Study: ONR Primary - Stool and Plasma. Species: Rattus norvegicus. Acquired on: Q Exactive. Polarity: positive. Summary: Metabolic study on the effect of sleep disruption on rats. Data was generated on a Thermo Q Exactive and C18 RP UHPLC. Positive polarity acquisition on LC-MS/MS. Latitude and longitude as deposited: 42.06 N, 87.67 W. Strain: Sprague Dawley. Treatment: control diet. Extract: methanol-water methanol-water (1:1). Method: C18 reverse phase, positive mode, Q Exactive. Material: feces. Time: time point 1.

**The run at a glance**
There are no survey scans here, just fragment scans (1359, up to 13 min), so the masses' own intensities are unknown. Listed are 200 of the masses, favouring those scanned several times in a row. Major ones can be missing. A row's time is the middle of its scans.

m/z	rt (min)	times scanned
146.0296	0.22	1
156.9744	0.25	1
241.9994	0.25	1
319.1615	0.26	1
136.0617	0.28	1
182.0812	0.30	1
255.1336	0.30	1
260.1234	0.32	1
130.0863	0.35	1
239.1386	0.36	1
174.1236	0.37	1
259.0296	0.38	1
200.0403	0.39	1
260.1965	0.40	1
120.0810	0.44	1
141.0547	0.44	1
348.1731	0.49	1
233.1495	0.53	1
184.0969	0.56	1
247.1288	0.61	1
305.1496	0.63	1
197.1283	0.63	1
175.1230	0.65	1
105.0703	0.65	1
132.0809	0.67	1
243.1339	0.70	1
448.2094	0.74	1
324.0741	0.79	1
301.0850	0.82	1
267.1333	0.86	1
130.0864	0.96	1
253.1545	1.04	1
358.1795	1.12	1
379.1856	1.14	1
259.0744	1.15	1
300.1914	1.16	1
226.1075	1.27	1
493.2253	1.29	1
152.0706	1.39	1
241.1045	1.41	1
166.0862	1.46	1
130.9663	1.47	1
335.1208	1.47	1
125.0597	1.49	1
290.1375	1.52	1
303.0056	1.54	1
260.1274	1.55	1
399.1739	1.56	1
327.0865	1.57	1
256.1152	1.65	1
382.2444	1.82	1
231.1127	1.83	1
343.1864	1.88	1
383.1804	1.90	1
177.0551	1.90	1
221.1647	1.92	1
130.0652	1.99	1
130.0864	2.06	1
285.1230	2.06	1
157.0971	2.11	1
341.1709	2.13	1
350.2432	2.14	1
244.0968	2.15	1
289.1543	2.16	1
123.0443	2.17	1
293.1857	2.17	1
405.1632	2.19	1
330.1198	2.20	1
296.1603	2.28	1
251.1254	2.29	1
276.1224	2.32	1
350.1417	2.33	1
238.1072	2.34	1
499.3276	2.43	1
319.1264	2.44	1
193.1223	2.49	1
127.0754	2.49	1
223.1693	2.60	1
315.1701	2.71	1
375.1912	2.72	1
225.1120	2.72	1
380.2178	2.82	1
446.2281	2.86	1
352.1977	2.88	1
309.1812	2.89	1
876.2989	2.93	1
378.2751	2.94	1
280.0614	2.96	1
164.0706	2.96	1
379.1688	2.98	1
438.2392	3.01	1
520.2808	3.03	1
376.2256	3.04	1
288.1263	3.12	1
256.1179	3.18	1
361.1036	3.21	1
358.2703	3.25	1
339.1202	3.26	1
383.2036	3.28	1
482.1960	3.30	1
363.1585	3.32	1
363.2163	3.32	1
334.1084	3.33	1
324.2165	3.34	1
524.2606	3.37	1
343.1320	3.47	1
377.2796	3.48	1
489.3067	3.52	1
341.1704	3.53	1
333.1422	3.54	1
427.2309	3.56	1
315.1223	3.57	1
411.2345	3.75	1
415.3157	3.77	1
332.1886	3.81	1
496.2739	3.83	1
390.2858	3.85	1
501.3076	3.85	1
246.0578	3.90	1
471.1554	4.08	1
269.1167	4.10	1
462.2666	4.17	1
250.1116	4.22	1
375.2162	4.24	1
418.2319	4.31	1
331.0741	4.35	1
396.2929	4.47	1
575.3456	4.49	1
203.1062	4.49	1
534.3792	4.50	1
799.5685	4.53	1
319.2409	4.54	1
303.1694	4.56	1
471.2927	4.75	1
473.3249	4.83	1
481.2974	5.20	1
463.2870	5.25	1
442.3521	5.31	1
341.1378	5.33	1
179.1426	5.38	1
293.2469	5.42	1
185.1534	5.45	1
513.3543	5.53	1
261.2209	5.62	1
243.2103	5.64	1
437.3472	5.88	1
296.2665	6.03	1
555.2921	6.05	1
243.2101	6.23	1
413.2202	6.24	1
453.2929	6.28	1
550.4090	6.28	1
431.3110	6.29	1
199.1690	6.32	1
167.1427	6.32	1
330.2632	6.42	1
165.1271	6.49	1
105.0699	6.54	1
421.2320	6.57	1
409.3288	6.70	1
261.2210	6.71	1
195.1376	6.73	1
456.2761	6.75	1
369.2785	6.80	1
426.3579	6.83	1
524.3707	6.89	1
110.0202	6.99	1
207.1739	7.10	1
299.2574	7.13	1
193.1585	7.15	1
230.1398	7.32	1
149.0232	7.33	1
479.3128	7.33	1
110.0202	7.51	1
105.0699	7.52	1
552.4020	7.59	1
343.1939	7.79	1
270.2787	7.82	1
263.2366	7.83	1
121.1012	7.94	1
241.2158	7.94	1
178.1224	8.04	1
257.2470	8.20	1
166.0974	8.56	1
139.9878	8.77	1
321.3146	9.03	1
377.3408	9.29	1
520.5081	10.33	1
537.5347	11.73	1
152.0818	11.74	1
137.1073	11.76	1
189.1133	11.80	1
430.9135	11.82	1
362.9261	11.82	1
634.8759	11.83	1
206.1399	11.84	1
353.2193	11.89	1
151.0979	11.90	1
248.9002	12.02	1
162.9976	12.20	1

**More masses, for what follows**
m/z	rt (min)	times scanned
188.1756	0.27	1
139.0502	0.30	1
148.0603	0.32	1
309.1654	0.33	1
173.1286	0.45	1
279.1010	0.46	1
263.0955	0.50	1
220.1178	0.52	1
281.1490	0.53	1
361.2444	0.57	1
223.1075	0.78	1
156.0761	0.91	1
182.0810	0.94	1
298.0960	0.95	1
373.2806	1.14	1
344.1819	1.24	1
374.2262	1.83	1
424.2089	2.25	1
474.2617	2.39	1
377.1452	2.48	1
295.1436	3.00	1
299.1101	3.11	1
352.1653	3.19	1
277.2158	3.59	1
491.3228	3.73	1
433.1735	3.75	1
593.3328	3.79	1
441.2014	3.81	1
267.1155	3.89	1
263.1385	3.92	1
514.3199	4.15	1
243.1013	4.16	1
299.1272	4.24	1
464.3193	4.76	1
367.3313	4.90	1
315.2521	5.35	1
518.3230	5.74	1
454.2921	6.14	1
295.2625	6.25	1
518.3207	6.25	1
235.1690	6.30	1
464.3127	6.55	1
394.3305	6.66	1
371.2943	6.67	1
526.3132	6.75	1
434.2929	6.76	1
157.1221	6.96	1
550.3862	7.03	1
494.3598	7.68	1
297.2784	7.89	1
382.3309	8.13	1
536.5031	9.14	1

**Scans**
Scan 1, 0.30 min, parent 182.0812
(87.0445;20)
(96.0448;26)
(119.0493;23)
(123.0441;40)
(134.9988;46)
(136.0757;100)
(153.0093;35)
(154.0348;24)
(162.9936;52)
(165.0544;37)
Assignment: Likely Tyrosine, NC(Cc1ccc(O)cc1)C(=O)O (C9H11NO3, [M+H]+). Confidence 0.75.
Peaks: 87.0445: C4H7O2+ (C5H5NO lost) | 96.0448: C5H6NO+ (C4H6O2 lost) | 119.0493: C8H7O+ (CH5NO2 lost) | 123.0441: C7H7O2+ (C2H5NO lost) | 136.0757: C8H10NO+ tyrosine immonium | 165.0544: C9H9O3+ (NH3 lost)
Candidates for C9H11NO3 [M+H]+, with the chance of each: Tyrosine, NC(Cc1ccc(O)cc1)C(=O)O 75% | not listed 25%

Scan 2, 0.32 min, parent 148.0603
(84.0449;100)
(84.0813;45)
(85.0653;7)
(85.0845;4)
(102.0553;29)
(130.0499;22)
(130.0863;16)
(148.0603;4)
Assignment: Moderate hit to glutamic acid, NC(CCC(=O)O)C(=O)O; C5H9NO4 as [M+H]+. The formula is firmer than the structure. (Organic acids and derivatives / Carboxylic acids and derivatives).
Peaks: 84.0449: C4H6NO+ (CH2O2 + H2O lost) | 102.0553: C4H8NO2+ (CH2O2 lost) | 130.0499: C5H8NO3+ (H2O lost) | 148.0603: C5H10NO4+ (precursor)

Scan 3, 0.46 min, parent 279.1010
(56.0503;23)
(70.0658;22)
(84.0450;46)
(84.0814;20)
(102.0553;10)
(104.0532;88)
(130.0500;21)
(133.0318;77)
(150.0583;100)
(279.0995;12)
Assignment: [M+H]+, C10H18N2O5S, CSCCC(NC(=O)CCC(N)C(=O)O)C(=O)O, gamma-Glutamylmethionine [level 2]. Class: Organic acids and derivatives > Carboxylic acids and derivatives.
Peaks: 56.0503: C3H6N+ | 84.0450: C4H6NO+ | 102.0553: C4H8NO2+ from *CCC(N)C(=O)O | 104.0532: C4H10NS+ | 130.0500: C5H8NO3+ from *C(=O)CCC(N)C(=O)O | 133.0318: C5H9O2S+ from *C(CCSC)C(=O)O | 150.0583: C5H12NO2S+ from *NC(CCSC)C(=O)O | 279.0995: C10H19N2O5S+ (precursor)

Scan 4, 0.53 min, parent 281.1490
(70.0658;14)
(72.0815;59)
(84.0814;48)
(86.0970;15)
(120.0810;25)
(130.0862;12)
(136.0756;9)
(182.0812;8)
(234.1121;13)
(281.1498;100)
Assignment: [M+H]+ of C14H20N2O4; a weak lead is Val-Tyr, CC(C)C(N)C(=O)NC(Cc1ccc(O)cc1)C(=O)O or something close to it. Confidence 0.68. Likely class: Carboxylic acids and derivatives.
Peaks: 70.0658: C4H8N+ | 72.0815: C4H10N+ | 84.0814: C5H10N+ | 86.0970: C5H12N+ | 120.0810: C8H10N+ | 130.0862: C6H12NO2+ | 136.0756: C8H10NO+ | 182.0812: C9H12NO3+ (C5H9NO lost) | 234.1121: C13H16NO3+ (CH5NO lost) | 281.1498: C14H21N2O4+ (precursor)

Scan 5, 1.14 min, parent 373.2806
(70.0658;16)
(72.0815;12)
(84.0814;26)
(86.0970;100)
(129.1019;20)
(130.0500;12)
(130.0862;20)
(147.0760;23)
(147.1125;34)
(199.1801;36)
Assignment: Neutral formula C18H36N4O4 ([M+H]+); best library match isoleucylisoleucyllysine, SMILES CCC(C)C(N)C(=O)NC(C(=O)NC(CCCCN)C(=O)O)C(C)CC. Regioisomers cannot be ruled out by MS2. Compound class: Organic Polymers / Polypeptides.
Peaks: 70.0658: C4H8N+ | 72.0815: C4H10N+ | 84.0814: C5H10N+ | 86.0970: C5H12N+ | 129.1019: C6H13N2O+ | 130.0500: C5H8NO3+ | 130.0862: C6H12NO2+ | 147.1125: C6H15N2O2+ | 199.1801: C11H23N2O+

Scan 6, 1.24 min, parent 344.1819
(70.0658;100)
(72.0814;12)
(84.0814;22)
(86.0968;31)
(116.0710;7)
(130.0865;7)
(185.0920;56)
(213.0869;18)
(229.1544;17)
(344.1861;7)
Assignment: [M+H]+ of C15H25N3O6; a weak lead is Asp-Pro-Ile, CCC(C)C(NC(=O)C1CCCN1C(=O)C(N)CC(=O)O)C(=O)O or something close to it. Confidence 0.52.
Peaks: 70.0658: C4H8N+ | 72.0814: C4H10N+ | 84.0814: C5H10N+ | 86.0968: C5H12N+ | 116.0710: C5H10NO2+ | 130.0865: C6H12NO2+ | 185.0920: C8H13N2O3+ | 213.0869: C9H13N2O4+ | 229.1544: C11H21N2O3+ | 344.1861: C15H26N3O6+ (precursor)
Candidates for C15H25N3O6 [M+H]+, with the chance of each: Asp-Pro-Ile, CCC(C)C(NC(=O)C1CCCN1C(=O)C(N)CC(=O)O)C(=O)O 24% | Asp-Pro-Leu, CC(C)CC(NC(=O)C1CCCN1C(=O)C(N)CC(=O)O)C(=O)O 16% | not listed 60%

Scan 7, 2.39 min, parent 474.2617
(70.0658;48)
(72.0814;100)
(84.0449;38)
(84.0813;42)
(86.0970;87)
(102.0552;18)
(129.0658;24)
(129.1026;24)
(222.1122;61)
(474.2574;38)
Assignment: [M+H]+ of C25H35N3O6; probably Di-dihydrocaffeoyl spermidine, O=C(CCc1ccc(O)c(O)c1)NCCCCNCCCNC(=O)CCc1ccc(O)c(O)c1 or a near isomer. Confidence 0.80.
Peaks: 70.0658: C4H8N+ | 72.0814: C4H10N+ | 84.0449: C4H6NO+ | 84.0813: C5H10N+ | 86.0970: C5H12N+ | 102.0552: C4H8NO2+ | 129.0658: C5H9N2O2+ | 129.1026: C6H13N2O+ | 222.1122: C12H16NO3+ | 474.2574: C25H36N3O6+ (precursor)
Candidates for C25H35N3O6 [M+H]+, with the chance of each: Di-dihydrocaffeoyl spermidine, O=C(CCc1ccc(O)c(O)c1)NCCCCNCCCNC(=O)CCc1ccc(O)c(O)c1 49% | NCCCNCCCCN(C(=O)CCc1ccc(O)c(O)c1)C(=O)CCc1ccc(O)c(O)c1 5% | NCCCCN(CCCNC(=O)CCc1ccc(O)c(O)c1)C(=O)CCc1ccc(O)c(O)c1 4% | NCCCN(CCCCNC(=O)CCc1ccc(O)c(O)c1)C(=O)CCc1ccc(O)c(O)c1 3% | not listed 39%

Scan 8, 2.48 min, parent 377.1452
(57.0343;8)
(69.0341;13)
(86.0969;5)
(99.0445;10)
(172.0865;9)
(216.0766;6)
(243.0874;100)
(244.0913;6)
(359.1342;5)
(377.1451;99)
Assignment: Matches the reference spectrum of Riboflavin. Formula C17H20N4O6, ion [M+H]+, structure Cc1cc2nc3c(=O)[nH]c(=O)nc-3n(CC(O)C(O)C(O)CO)c2cc1C. Compound class: Organoheterocyclic compounds > Pteridines and derivatives.
Peaks: 57.0343: C3H5O+ | 69.0341: C4H5O+ | 99.0445: C5H7O2+ | 172.0865: C10H10N3+ | 216.0766: C11H10N3O2+ | 359.1342: C17H19N4O5+ (H2O lost) | 377.1451: C17H21N4O6+ (precursor)

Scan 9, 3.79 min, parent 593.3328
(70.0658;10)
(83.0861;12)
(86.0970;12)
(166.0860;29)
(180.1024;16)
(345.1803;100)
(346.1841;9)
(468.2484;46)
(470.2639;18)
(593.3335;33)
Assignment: Tentatively Urobilinogen, CCC1=C(C)C(Cc2[nH]c(Cc3[nH]c(CC4NC(=O)C(C)=C4CC)c(C)c3CCC(=O)O)c(CCC(=O)O)c2C)NC1=O (C33H44N4O6, [M+H]+). Confidence 0.53. Likely class: Tetrapyrroles and derivatives.
Peaks: 70.0658: C4H8N+ | 83.0861: C6H11+ | 86.0970: C5H12N+ | 166.0860: C9H12NO2+ | 180.1024: C10H14NO2+ | 345.1803: C19H25N2O4+ | 468.2484: C26H34N3O5+ | 470.2639: C26H36N3O5+ | 593.3335: C33H45N4O6+ (precursor)
Candidates for C33H44N4O6 [M+H]+, with the chance of each: Urobilinogen, CCC1=C(C)C(Cc2[nH]c(Cc3[nH]c(CC4NC(=O)C(C)=C4CC)c(C)c3CCC(=O)O)c(CCC(=O)O)c2C)NC1=O 53% | not listed 47%

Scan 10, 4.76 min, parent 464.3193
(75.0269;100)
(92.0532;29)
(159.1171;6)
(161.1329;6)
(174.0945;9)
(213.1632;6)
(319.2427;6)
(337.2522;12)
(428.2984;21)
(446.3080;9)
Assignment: Tentatively CSCCNC(=O)CCC(C)C1CCC2C3C(O)CC4CC(O)CCC4(C)C3CC(O)C12C (C27H47NO4S, [M+H-H2O]+). Confidence 0.57. Likely class: Steroids and steroid derivatives.
Peaks: 75.0269: C3H7S+ | 92.0532: C3H10NS+ | 159.1171: C12H15+ | 161.1329: C12H17+ | 174.0945: C8H16NOS+ | 213.1632: C16H21+ | 319.2427: C24H31+ | 337.2522: C24H33O+ | 428.2984: C27H42NOS+ (2 H2O lost) | 446.3080: C27H44NO2S+ (H2O lost)
Candidates for C27H47NO4S [M+H-H2O]+, with the chance of each: CSCCNC(=O)CCC(C)C1CCC2C3C(O)CC4CC(O)CCC4(C)C3CC(O)C12C 57% | CSCCNC(=O)CCC(C)C1CCC2C3C(O)C(O)C4CC(O)CCC4(C)C3CCC12C 9% | not listed 34%

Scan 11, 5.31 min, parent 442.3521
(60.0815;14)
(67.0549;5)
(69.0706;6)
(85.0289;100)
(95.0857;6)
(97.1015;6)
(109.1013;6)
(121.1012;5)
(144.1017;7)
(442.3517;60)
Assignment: Fragments are those of a acylcarnitine. Mass fits CAR 18:1;O, C25H47NO5, as [M+H]+.
Peaks: 60.0815: C3H10N+ | 67.0549: C5H7+ | 69.0706: C5H9+ | 85.0289: C4H5O2+ | 95.0857: C7H11+ | 97.1015: C7H13+ | 109.1013: C8H13+ | 121.1012: C9H13+ | 144.1017: C7H14NO2+ | 442.3517: C25H48NO5+ (precursor)

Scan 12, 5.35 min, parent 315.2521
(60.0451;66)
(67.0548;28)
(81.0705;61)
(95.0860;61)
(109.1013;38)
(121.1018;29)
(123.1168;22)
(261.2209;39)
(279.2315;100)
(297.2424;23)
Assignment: Tentatively the lipid FA 18:1;O2 (C18H34O4, [M+H]+). Confidence 0.57.
Peaks: 67.0548: C5H7+ | 81.0705: C6H9+ | 95.0860: C7H11+ | 109.1013: C8H13+ | 121.1018: C9H13+ | 123.1168: C9H15+ | 261.2209: C18H29O+ (3 H2O lost) | 279.2315: C18H31O2+ (2 H2O lost) | 297.2424: C18H33O3+ (H2O lost)

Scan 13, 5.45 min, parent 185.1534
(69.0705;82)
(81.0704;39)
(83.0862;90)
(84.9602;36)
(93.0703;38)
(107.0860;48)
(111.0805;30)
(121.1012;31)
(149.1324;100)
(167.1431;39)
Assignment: [M+H]+ of C11H20O2; probably delta-Undecalactone, CCCCCCC1CCCC(=O)O1 or a near isomer. Confidence 0.80.
Peaks: 69.0705: C5H9+ | 81.0704: C6H9+ | 83.0862: C6H11+ | 93.0703: C7H9+ | 107.0860: C8H11+ | 111.0805: C7H11O+ (C4H10O lost) | 121.1012: C9H13+ | 149.1324: C11H17+ (2 H2O lost) | 167.1431: C11H19O+ (H2O lost)
Candidates, with the chance of each: delta-Undecalactone, CCCCCCC1CCCC(=O)O1 as [M+H]+ 31% | 11-hydroxyundecanoic acid, O=C(O)CCCCCCCCCCO as [M+H-H2O]+ 6% | CCCCCCC1(C)CCC(=O)O1 as [M+H]+ 4% | not listed 59%

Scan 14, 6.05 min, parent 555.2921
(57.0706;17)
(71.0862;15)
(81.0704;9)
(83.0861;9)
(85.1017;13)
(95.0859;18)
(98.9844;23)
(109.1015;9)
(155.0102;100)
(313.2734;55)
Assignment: Probably LPI 16:0, C25H49O12P, as [M+H-H2O]+. Confidence 0.83.
Peaks: 57.0706: C4H9+ | 71.0862: C5H11+ | 81.0704: C6H9+ | 83.0861: C6H11+ | 85.1017: C6H13+ | 95.0859: C7H11+ | 98.9844: H4O4P+ | 109.1015: C8H13+ | 155.0102: C3H8O5P+ | 313.2734: C19H37O3+

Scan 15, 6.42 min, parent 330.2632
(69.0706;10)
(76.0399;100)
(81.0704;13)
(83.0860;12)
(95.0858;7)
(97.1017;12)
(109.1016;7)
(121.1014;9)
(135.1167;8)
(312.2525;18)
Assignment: Level 2: 3-hydroxyhexadecanoyl glycine | C18H35NO4 | [M+H]+ | CCCCCCCCCCCCCC(O)CC(=O)NCC(=O)O Chain isomers are possible. Belongs to Carboxylic acids and derivatives.
Peaks: 69.0706: C5H9+ | 76.0399: C2H6NO2+ | 81.0704: C6H9+ | 83.0860: C6H11+ | 95.0858: C7H11+ | 97.1017: C7H13+ | 109.1016: C8H13+ | 121.1014: C9H13+ | 135.1167: C10H15+ | 312.2525: C18H34NO3+ (H2O lost)

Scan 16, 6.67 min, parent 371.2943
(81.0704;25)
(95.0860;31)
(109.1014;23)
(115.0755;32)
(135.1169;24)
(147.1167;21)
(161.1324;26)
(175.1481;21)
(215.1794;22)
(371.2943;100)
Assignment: [M+H-2H2O]+ of C25H42O4; probably Methyl Deoxycholate, COC(=O)CCC(C)C1CCC2C3CCC4CC(O)CCC4(C)C3CC(O)C12C or a near isomer. Confidence 0.84. Likely class: Steroids and steroid derivatives.
Peaks: 81.0704: C6H9+ | 95.0860: C7H11+ | 109.1014: C8H13+ | 115.0755: C6H11O2+ | 135.1169: C10H15+ | 147.1167: C11H15+ | 161.1324: C12H17+ | 175.1481: C13H19+ | 215.1794: C16H23+ | 371.2943: C25H39O2+ (precursor)
Candidates, with the chance of each: Methyl Deoxycholate, COC(=O)CCC(C)C1CCC2C3CCC4CC(O)CCC4(C)C3CC(O)C12C as [M+H-2H2O]+ 24% | COC(=O)CCC(C)C1CCC2C3C(O)CC4CC(O)CCC4(C)C3CCC12C as [M+H-2H2O]+ 6% | COC(=O)CCC(C)C1CCC2C3CCC4C=CCCC4(C)C3CC(O)C12C as [M+H-H2O]+ 5% | COC(=O)CCC(C)C1CCC2C3CCC4CC(O)CCC4(C)C3C(O)CC12C as [M+H-2H2O]+ 5% | CC(CCC(=O)O)C1(C)CCC2C3C(O)CC4CC(O)CCC4(C)C3CCC21C as [M+H-2H2O]+ 3% | not listed 57%

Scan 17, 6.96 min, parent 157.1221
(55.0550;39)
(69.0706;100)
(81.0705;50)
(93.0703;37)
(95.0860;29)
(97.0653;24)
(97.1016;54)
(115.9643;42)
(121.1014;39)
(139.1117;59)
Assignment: [M+H]+ of C9H16O2; a weak lead is Delta-nonalactone, CCCCC1CCCC(=O)O1 or something close to it. Confidence 0.50. Likely class: Lactones.
Peaks: 55.0550: C4H7+ | 69.0706: C5H9+ (C4H8O2 lost) | 81.0705: C6H9+ (C3H8O2 lost) | 93.0703: C7H9+ | 95.0860: C7H11+ (C2H6O2 lost) | 97.0653: C6H9O+ (C3H8O lost) | 97.1016: C7H13+ (C2H4O2 lost) | 121.1014: C9H13+ (2 H2O lost) | 139.1117: C9H15O+ (H2O lost)
Candidates for C9H16O2 [M+H]+, with the chance of each: Delta-nonalactone, CCCCC1CCCC(=O)O1 28% | -Nonanolactone, CCCCCC1CCC(=O)O1 14% | 3-Methyl-4-octanolide, CCCCC1OC(=O)CC1C 5% | 4-Hydroxynonenal, CCCCCC(O)C=CC=O 3% | not listed 50%

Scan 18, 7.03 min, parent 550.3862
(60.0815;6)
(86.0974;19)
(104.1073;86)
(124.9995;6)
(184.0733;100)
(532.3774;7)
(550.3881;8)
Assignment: [M+H]+ of LPC 20:1, C28H56NO7P (rule-based lipid annotation).
Peaks: 60.0815: C3H10N+ | 86.0974: C5H12N+ | 104.1073: C5H14NO+ | 124.9995: C2H6O4P+ | 184.0733: C5H15NO4P+ | 532.3774: C28H55NO6P+ (H2O lost) | 550.3881: C28H57NO7P+ (precursor)

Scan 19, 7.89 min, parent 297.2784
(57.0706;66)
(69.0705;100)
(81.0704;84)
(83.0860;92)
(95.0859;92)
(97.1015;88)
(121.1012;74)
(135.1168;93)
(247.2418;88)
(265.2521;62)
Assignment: Tentatively the lipid FA 18:1 methyl ester (C19H36O2, [M+H]+). Confidence 0.65.
Peaks: 57.0706: C4H9+ | 69.0705: C5H9+ | 81.0704: C6H9+ | 83.0860: C6H11+ | 95.0859: C7H11+ | 97.1015: C7H13+ | 121.1012: C9H13+ | 135.1168: C10H15+ | 247.2418: C18H31+ | 265.2521: C18H33O+ (CH4O lost)

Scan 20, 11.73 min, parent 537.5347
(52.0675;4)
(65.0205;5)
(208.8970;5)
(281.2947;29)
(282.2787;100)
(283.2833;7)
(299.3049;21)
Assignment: [M+H]+ of C34H68N2O2; a weak lead is N-[2-(hexadecanoylamino)ethyl]hexadecanamide, CCCCCCCCCCCCCCCC(=O)NCCNC(=O)CCCCCCCCCCCCCCC or something close to it. Confidence 0.68. Likely class: Fatty Acyls.
Peaks: 281.2947: C18H37N2+ | 282.2787: C18H36NO+

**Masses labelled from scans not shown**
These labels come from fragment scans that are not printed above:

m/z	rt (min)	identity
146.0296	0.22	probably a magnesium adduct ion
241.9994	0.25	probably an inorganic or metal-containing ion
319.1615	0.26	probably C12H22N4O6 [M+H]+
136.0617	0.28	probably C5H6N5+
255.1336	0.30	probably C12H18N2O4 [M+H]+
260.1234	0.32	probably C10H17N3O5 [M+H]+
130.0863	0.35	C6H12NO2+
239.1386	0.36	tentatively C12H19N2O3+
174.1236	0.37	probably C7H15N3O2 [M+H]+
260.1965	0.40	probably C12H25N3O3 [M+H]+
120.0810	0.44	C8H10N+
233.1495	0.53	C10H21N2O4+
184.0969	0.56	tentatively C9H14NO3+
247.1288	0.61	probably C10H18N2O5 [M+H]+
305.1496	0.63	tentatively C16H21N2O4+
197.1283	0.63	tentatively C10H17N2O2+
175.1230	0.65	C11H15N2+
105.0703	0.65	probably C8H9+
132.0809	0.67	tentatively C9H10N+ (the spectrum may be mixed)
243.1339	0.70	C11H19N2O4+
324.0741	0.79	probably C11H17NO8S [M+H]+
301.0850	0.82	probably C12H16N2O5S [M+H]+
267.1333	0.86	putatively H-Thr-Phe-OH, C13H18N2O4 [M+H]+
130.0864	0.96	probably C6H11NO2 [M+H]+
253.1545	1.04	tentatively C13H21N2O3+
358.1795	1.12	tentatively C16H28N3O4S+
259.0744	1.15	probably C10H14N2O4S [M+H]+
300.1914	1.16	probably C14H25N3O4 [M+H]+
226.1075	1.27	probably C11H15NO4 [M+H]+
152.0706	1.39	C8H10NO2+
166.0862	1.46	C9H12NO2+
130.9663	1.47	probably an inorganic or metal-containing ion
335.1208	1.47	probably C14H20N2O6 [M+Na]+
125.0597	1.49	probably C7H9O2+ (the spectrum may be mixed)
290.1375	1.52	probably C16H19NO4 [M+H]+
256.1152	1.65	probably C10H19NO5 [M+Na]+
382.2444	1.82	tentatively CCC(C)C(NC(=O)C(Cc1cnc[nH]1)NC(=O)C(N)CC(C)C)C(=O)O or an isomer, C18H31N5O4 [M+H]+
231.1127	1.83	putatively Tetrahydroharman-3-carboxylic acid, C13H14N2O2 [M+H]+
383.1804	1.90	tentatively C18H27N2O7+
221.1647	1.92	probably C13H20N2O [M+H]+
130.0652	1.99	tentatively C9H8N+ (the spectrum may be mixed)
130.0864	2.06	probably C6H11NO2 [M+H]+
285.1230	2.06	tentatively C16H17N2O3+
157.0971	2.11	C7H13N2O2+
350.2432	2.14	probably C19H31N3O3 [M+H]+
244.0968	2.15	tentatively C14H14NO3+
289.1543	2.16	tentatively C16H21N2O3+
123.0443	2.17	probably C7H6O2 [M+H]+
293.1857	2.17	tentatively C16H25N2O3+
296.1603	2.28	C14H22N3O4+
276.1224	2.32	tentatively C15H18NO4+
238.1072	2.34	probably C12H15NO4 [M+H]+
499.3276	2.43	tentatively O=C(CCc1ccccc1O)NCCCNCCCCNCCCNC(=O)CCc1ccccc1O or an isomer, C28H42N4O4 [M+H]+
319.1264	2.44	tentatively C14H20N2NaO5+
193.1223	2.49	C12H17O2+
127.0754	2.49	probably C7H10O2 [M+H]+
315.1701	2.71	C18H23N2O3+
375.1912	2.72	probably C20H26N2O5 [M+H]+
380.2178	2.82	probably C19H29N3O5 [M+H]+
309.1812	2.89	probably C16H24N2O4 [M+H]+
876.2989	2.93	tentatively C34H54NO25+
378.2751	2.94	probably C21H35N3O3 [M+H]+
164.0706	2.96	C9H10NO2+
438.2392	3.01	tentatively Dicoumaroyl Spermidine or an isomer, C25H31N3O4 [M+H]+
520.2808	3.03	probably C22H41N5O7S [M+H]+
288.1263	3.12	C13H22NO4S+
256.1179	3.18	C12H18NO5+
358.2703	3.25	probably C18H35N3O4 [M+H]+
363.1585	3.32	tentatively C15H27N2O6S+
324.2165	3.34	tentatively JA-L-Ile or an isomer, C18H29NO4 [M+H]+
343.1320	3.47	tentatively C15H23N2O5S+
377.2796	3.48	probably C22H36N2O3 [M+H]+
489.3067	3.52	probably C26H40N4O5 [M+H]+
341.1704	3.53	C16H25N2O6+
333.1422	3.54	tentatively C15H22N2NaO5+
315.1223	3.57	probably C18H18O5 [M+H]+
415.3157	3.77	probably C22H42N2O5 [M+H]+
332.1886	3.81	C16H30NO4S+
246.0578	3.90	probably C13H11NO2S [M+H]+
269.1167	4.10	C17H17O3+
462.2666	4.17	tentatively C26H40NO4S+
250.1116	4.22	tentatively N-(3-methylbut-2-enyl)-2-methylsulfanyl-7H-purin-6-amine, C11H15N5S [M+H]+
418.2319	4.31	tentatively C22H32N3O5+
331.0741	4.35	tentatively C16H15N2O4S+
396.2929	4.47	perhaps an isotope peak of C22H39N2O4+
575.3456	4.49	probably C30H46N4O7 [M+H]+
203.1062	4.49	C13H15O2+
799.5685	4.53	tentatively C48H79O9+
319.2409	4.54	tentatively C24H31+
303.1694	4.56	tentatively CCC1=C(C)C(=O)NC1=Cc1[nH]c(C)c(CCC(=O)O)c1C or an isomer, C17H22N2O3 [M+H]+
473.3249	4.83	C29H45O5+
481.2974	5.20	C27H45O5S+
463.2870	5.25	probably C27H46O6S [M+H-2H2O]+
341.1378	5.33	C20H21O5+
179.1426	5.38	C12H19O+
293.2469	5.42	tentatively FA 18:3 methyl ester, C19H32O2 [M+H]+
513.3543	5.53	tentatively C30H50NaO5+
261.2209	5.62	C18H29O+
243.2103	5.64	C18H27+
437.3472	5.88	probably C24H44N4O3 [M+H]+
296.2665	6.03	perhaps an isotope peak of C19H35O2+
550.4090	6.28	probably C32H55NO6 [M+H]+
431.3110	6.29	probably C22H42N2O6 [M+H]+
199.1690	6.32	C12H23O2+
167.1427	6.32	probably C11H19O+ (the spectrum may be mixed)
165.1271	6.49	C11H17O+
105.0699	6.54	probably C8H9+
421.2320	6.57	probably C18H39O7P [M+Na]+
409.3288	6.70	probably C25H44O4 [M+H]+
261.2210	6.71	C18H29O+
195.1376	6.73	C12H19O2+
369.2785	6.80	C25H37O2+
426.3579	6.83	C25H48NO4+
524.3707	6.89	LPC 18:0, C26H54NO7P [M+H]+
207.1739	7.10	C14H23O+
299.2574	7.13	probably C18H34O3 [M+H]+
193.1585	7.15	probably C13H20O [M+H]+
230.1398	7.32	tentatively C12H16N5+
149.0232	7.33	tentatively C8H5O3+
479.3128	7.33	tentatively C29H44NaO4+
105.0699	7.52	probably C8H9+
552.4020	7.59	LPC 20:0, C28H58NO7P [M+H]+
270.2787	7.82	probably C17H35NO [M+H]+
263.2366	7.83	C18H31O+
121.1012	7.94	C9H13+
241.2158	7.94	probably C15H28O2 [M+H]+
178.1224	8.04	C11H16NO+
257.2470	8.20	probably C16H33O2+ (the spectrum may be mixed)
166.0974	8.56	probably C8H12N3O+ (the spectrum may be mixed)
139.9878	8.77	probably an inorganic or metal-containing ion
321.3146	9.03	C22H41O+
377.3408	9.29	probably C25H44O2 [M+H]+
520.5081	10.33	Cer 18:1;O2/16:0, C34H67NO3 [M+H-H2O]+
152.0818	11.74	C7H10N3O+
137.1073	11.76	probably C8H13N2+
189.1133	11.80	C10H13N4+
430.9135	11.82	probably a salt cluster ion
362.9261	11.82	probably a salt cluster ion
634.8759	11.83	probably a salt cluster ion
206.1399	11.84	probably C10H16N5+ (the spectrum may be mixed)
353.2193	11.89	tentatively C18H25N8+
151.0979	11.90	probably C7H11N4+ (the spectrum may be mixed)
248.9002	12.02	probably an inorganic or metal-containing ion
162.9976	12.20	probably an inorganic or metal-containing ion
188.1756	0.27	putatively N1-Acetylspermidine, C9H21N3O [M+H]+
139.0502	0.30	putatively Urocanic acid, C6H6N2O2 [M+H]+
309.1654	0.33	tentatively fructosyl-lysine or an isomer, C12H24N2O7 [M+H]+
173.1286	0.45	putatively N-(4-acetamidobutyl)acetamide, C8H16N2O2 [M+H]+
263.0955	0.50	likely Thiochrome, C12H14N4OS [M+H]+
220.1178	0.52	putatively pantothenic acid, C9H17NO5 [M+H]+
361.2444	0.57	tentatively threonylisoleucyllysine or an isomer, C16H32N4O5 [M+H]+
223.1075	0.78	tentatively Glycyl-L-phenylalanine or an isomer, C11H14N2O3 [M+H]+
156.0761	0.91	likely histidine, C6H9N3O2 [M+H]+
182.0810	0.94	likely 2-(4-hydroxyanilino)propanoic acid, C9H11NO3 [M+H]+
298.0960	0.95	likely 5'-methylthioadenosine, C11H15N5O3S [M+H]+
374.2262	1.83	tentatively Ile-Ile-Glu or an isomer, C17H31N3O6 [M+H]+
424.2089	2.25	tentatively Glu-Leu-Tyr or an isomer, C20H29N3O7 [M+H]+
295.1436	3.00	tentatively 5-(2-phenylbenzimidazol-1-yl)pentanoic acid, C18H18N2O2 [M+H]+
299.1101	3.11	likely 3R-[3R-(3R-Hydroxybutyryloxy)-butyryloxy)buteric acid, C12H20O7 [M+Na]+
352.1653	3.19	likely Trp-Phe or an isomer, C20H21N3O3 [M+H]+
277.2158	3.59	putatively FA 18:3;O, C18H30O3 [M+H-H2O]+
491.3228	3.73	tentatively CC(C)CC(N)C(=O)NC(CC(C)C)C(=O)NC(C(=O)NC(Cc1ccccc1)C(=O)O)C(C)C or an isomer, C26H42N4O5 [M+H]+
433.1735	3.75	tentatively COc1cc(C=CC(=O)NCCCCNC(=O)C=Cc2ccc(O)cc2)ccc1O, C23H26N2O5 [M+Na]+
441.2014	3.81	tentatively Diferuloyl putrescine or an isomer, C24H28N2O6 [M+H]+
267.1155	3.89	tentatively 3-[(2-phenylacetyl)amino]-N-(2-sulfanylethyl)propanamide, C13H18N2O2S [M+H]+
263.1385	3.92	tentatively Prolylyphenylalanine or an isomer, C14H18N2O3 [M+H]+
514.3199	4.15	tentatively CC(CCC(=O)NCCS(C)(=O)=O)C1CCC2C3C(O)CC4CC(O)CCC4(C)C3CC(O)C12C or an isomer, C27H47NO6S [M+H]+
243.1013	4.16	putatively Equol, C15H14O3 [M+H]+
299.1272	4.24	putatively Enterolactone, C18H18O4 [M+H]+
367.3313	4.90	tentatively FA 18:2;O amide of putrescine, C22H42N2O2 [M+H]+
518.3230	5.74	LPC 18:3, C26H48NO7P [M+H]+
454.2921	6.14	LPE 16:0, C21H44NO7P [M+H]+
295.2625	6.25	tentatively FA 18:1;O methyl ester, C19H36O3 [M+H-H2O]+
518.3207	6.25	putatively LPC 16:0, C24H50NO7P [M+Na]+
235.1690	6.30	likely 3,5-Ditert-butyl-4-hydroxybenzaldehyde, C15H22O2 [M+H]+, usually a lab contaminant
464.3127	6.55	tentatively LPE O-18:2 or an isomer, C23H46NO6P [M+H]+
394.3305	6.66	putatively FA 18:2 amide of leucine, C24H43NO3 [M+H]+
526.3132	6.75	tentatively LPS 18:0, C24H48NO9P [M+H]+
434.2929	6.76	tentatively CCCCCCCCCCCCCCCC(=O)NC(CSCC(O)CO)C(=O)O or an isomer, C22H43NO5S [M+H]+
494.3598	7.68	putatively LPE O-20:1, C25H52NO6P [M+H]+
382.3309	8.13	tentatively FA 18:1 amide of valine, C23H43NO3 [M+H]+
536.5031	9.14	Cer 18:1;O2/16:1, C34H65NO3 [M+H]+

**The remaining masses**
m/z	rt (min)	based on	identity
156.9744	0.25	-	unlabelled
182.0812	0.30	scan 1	likely Tyrosine, C9H11NO3 [M+H]+
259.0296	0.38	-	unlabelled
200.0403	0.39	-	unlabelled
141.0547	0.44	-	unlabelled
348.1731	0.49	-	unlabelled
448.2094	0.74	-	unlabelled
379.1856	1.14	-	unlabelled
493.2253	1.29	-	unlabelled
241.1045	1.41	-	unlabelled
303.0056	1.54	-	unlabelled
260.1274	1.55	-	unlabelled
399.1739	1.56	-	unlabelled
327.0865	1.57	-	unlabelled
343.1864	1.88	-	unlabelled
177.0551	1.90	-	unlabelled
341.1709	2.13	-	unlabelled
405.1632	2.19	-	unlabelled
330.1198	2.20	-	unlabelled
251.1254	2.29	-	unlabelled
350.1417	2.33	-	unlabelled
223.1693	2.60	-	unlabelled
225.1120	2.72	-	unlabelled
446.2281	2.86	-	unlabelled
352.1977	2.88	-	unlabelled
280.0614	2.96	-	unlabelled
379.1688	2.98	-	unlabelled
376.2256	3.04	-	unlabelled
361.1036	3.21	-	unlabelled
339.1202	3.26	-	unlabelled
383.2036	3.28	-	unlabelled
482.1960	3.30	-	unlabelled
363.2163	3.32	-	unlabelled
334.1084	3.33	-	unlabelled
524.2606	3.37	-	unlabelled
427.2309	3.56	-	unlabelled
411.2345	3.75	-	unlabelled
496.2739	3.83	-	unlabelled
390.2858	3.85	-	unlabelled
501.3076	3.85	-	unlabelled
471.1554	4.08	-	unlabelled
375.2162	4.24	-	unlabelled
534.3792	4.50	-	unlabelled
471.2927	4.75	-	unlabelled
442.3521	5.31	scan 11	CAR 18:1;O, C25H47NO5 [M+H]+
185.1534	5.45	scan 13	likely delta-Undecalactone or an isomer, C11H20O2 [M+H]+
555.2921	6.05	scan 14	likely LPI 16:0, C25H49O12P [M+H-H2O]+
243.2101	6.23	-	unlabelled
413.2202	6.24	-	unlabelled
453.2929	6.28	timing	probably [M+Na]+ of the molecule that gives 431.3110 (C22H42N2O6)
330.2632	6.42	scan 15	putatively 3-hydroxyhexadecanoyl glycine or an isomer, C18H35NO4 [M+H]+
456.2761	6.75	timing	probably [M+Na]+ of the molecule that gives 434.2929 (tentatively CCCCCCCCCCCCCCCC(=O)NC(CSCC(O)CO)C(=O)O or an isomer)
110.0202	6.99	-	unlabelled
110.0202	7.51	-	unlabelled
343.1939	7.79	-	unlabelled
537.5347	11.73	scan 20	tentatively N-[2-(hexadecanoylamino)ethyl]hexadecanamide or an isomer, C34H68N2O2 [M+H]+, usually a lab contaminant
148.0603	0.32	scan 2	tentatively glutamic acid or an isomer, C5H9NO4 [M+H]+
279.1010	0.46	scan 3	putatively gamma-Glutamylmethionine, C10H18N2O5S [M+H]+
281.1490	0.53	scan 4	tentatively Val-Tyr or an isomer, C14H20N2O4 [M+H]+
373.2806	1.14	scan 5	putatively isoleucylisoleucyllysine or an isomer, C18H36N4O4 [M+H]+
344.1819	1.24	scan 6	tentatively Asp-Pro-Ile or an isomer, C15H25N3O6 [M+H]+
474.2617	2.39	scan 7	likely Di-dihydrocaffeoyl spermidine or an isomer, C25H35N3O6 [M+H]+
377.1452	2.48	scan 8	putatively Riboflavin, C17H20N4O6 [M+H]+
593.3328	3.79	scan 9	tentatively Urobilinogen, C33H44N4O6 [M+H]+
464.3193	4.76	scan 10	tentatively CSCCNC(=O)CCC(C)C1CCC2C3C(O)CC4CC(O)CCC4(C)C3CC(O)C12C, C27H47NO4S [M+H-H2O]+
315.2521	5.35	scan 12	tentatively FA 18:1;O2, C18H34O4 [M+H]+
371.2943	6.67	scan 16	likely Methyl Deoxycholate or an isomer, C25H42O4 [M+H-2H2O]+
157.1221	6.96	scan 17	tentatively Delta-nonalactone or an isomer, C9H16O2 [M+H]+
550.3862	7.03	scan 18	LPC 20:1, C28H56NO7P [M+H]+
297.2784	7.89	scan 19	tentatively FA 18:1 methyl ester, C19H36O2 [M+H]+

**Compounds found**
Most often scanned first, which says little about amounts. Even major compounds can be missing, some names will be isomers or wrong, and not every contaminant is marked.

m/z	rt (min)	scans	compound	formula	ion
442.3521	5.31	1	CAR 18:1;O	C25H47NO5	[M+H]+
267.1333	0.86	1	putatively H-Thr-Phe-OH	C13H18N2O4	[M+H]+
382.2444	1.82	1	tentatively CCC(C)C(NC(=O)C(Cc1cnc[nH]1)NC(=O)C(N)CC(C)C)C(=O)O or an isomer	C18H31N5O4	[M+H]+
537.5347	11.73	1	tentatively N-[2-(hexadecanoylamino)ethyl]hexadecanamide or an isomer, usually a lab contaminant	C34H68N2O2	[M+H]+
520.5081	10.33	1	Cer 18:1;O2/16:0	C34H67NO3	[M+H-H2O]+
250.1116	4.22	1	tentatively N-(3-methylbut-2-enyl)-2-methylsulfanyl-7H-purin-6-amine	C11H15N5S	[M+H]+
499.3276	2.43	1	tentatively O=C(CCc1ccccc1O)NCCCNCCCCNCCCNC(=O)CCc1ccccc1O or an isomer	C28H42N4O4	[M+H]+
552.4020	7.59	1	LPC 20:0	C28H58NO7P	[M+H]+
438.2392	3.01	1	tentatively Dicoumaroyl Spermidine or an isomer	C25H31N3O4	[M+H]+
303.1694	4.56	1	tentatively CCC1=C(C)C(=O)NC1=Cc1[nH]c(C)c(CCC(=O)O)c1C or an isomer	C17H22N2O3	[M+H]+
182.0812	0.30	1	likely Tyrosine	C9H11NO3	[M+H]+
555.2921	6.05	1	likely LPI 16:0	C25H49O12P	[M+H-H2O]+
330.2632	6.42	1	putatively 3-hydroxyhexadecanoyl glycine or an isomer	C18H35NO4	[M+H]+
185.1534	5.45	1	likely delta-Undecalactone or an isomer	C11H20O2	[M+H]+
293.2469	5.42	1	tentatively FA 18:3 methyl ester	C19H32O2	[M+H]+
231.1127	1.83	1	putatively Tetrahydroharman-3-carboxylic acid	C13H14N2O2	[M+H]+
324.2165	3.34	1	tentatively JA-L-Ile or an isomer	C18H29NO4	[M+H]+
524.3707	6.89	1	LPC 18:0	C26H54NO7P	[M+H]+
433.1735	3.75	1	tentatively COc1cc(C=CC(=O)NCCCCNC(=O)C=Cc2ccc(O)cc2)ccc1O	C23H26N2O5	[M+Na]+
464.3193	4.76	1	tentatively CSCCNC(=O)CCC(C)C1CCC2C3C(O)CC4CC(O)CCC4(C)C3CC(O)C12C	C27H47NO4S	[M+H-H2O]+
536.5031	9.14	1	Cer 18:1;O2/16:1	C34H65NO3	[M+H]+
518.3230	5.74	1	LPC 18:3	C26H48NO7P	[M+H]+
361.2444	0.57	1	tentatively threonylisoleucyllysine or an isomer	C16H32N4O5	[M+H]+
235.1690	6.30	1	likely 3,5-Ditert-butyl-4-hydroxybenzaldehyde, usually a lab contaminant	C15H22O2	[M+H]+
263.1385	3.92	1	tentatively Prolylyphenylalanine or an isomer	C14H18N2O3	[M+H]+
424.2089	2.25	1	tentatively Glu-Leu-Tyr or an isomer	C20H29N3O7	[M+H]+
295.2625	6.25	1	tentatively FA 18:1;O methyl ester	C19H36O3	[M+H-H2O]+
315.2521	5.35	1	tentatively FA 18:1;O2	C18H34O4	[M+H]+
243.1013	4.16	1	putatively Equol	C15H14O3	[M+H]+
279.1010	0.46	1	putatively gamma-Glutamylmethionine	C10H18N2O5S	[M+H]+
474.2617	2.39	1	likely Di-dihydrocaffeoyl spermidine or an isomer	C25H35N3O6	[M+H]+
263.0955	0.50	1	likely Thiochrome	C12H14N4OS	[M+H]+
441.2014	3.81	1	tentatively Diferuloyl putrescine or an isomer	C24H28N2O6	[M+H]+
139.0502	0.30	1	putatively Urocanic acid	C6H6N2O2	[M+H]+
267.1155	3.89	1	tentatively 3-[(2-phenylacetyl)amino]-N-(2-sulfanylethyl)propanamide	C13H18N2O2S	[M+H]+
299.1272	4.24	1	putatively Enterolactone	C18H18O4	[M+H]+
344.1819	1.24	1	tentatively Asp-Pro-Ile or an isomer	C15H25N3O6	[M+H]+
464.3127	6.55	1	tentatively LPE O-18:2 or an isomer	C23H46NO6P	[M+H]+
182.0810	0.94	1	likely 2-(4-hydroxyanilino)propanoic acid	C9H11NO3	[M+H]+
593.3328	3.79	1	tentatively Urobilinogen	C33H44N4O6	[M+H]+
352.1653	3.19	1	likely Trp-Phe or an isomer	C20H21N3O3	[M+H]+
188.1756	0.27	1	putatively N1-Acetylspermidine	C9H21N3O	[M+H]+
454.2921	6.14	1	LPE 16:0	C21H44NO7P	[M+H]+
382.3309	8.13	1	tentatively FA 18:1 amide of valine	C23H43NO3	[M+H]+
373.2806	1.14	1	putatively isoleucylisoleucyllysine or an isomer	C18H36N4O4	[M+H]+
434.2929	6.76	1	tentatively CCCCCCCCCCCCCCCC(=O)NC(CSCC(O)CO)C(=O)O or an isomer	C22H43NO5S	[M+H]+
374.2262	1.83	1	tentatively Ile-Ile-Glu or an isomer	C17H31N3O6	[M+H]+
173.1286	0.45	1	putatively N-(4-acetamidobutyl)acetamide	C8H16N2O2	[M+H]+
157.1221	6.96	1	tentatively Delta-nonalactone or an isomer	C9H16O2	[M+H]+
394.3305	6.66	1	putatively FA 18:2 amide of leucine	C24H43NO3	[M+H]+
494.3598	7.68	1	putatively LPE O-20:1	C25H52NO6P	[M+H]+
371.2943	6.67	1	likely Methyl Deoxycholate or an isomer	C25H42O4	[M+H-2H2O]+
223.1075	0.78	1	tentatively Glycyl-L-phenylalanine or an isomer	C11H14N2O3	[M+H]+
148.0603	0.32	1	tentatively glutamic acid or an isomer	C5H9NO4	[M+H]+
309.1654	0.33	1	tentatively fructosyl-lysine or an isomer	C12H24N2O7	[M+H]+
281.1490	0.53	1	tentatively Val-Tyr or an isomer	C14H20N2O4	[M+H]+
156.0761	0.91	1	likely histidine	C6H9N3O2	[M+H]+
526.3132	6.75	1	tentatively LPS 18:0	C24H48NO9P	[M+H]+
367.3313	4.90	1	tentatively FA 18:2;O amide of putrescine	C22H42N2O2	[M+H]+
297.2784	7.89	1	tentatively FA 18:1 methyl ester	C19H36O2	[M+H]+
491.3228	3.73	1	tentatively CC(C)CC(N)C(=O)NC(CC(C)C)C(=O)NC(C(=O)NC(Cc1ccccc1)C(=O)O)C(C)C or an isomer	C26H42N4O5	[M+H]+
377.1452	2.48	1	putatively Riboflavin	C17H20N4O6	[M+H]+
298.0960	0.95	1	likely 5'-methylthioadenosine	C11H15N5O3S	[M+H]+
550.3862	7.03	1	LPC 20:1	C28H56NO7P	[M+H]+
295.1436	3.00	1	tentatively 5-(2-phenylbenzimidazol-1-yl)pentanoic acid	C18H18N2O2	[M+H]+
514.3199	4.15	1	tentatively CC(CCC(=O)NCCS(C)(=O)=O)C1CCC2C3C(O)CC4CC(O)CCC4(C)C3CC(O)C12C or an isomer	C27H47NO6S	[M+H]+
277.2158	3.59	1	putatively FA 18:3;O	C18H30O3	[M+H-H2O]+
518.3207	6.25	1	putatively LPC 16:0	C24H50NO7P	[M+Na]+
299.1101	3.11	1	likely 3R-[3R-(3R-Hydroxybutyryloxy)-butyryloxy)buteric acid	C12H20O7	[M+Na]+
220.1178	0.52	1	putatively pantothenic acid	C9H17NO5	[M+H]+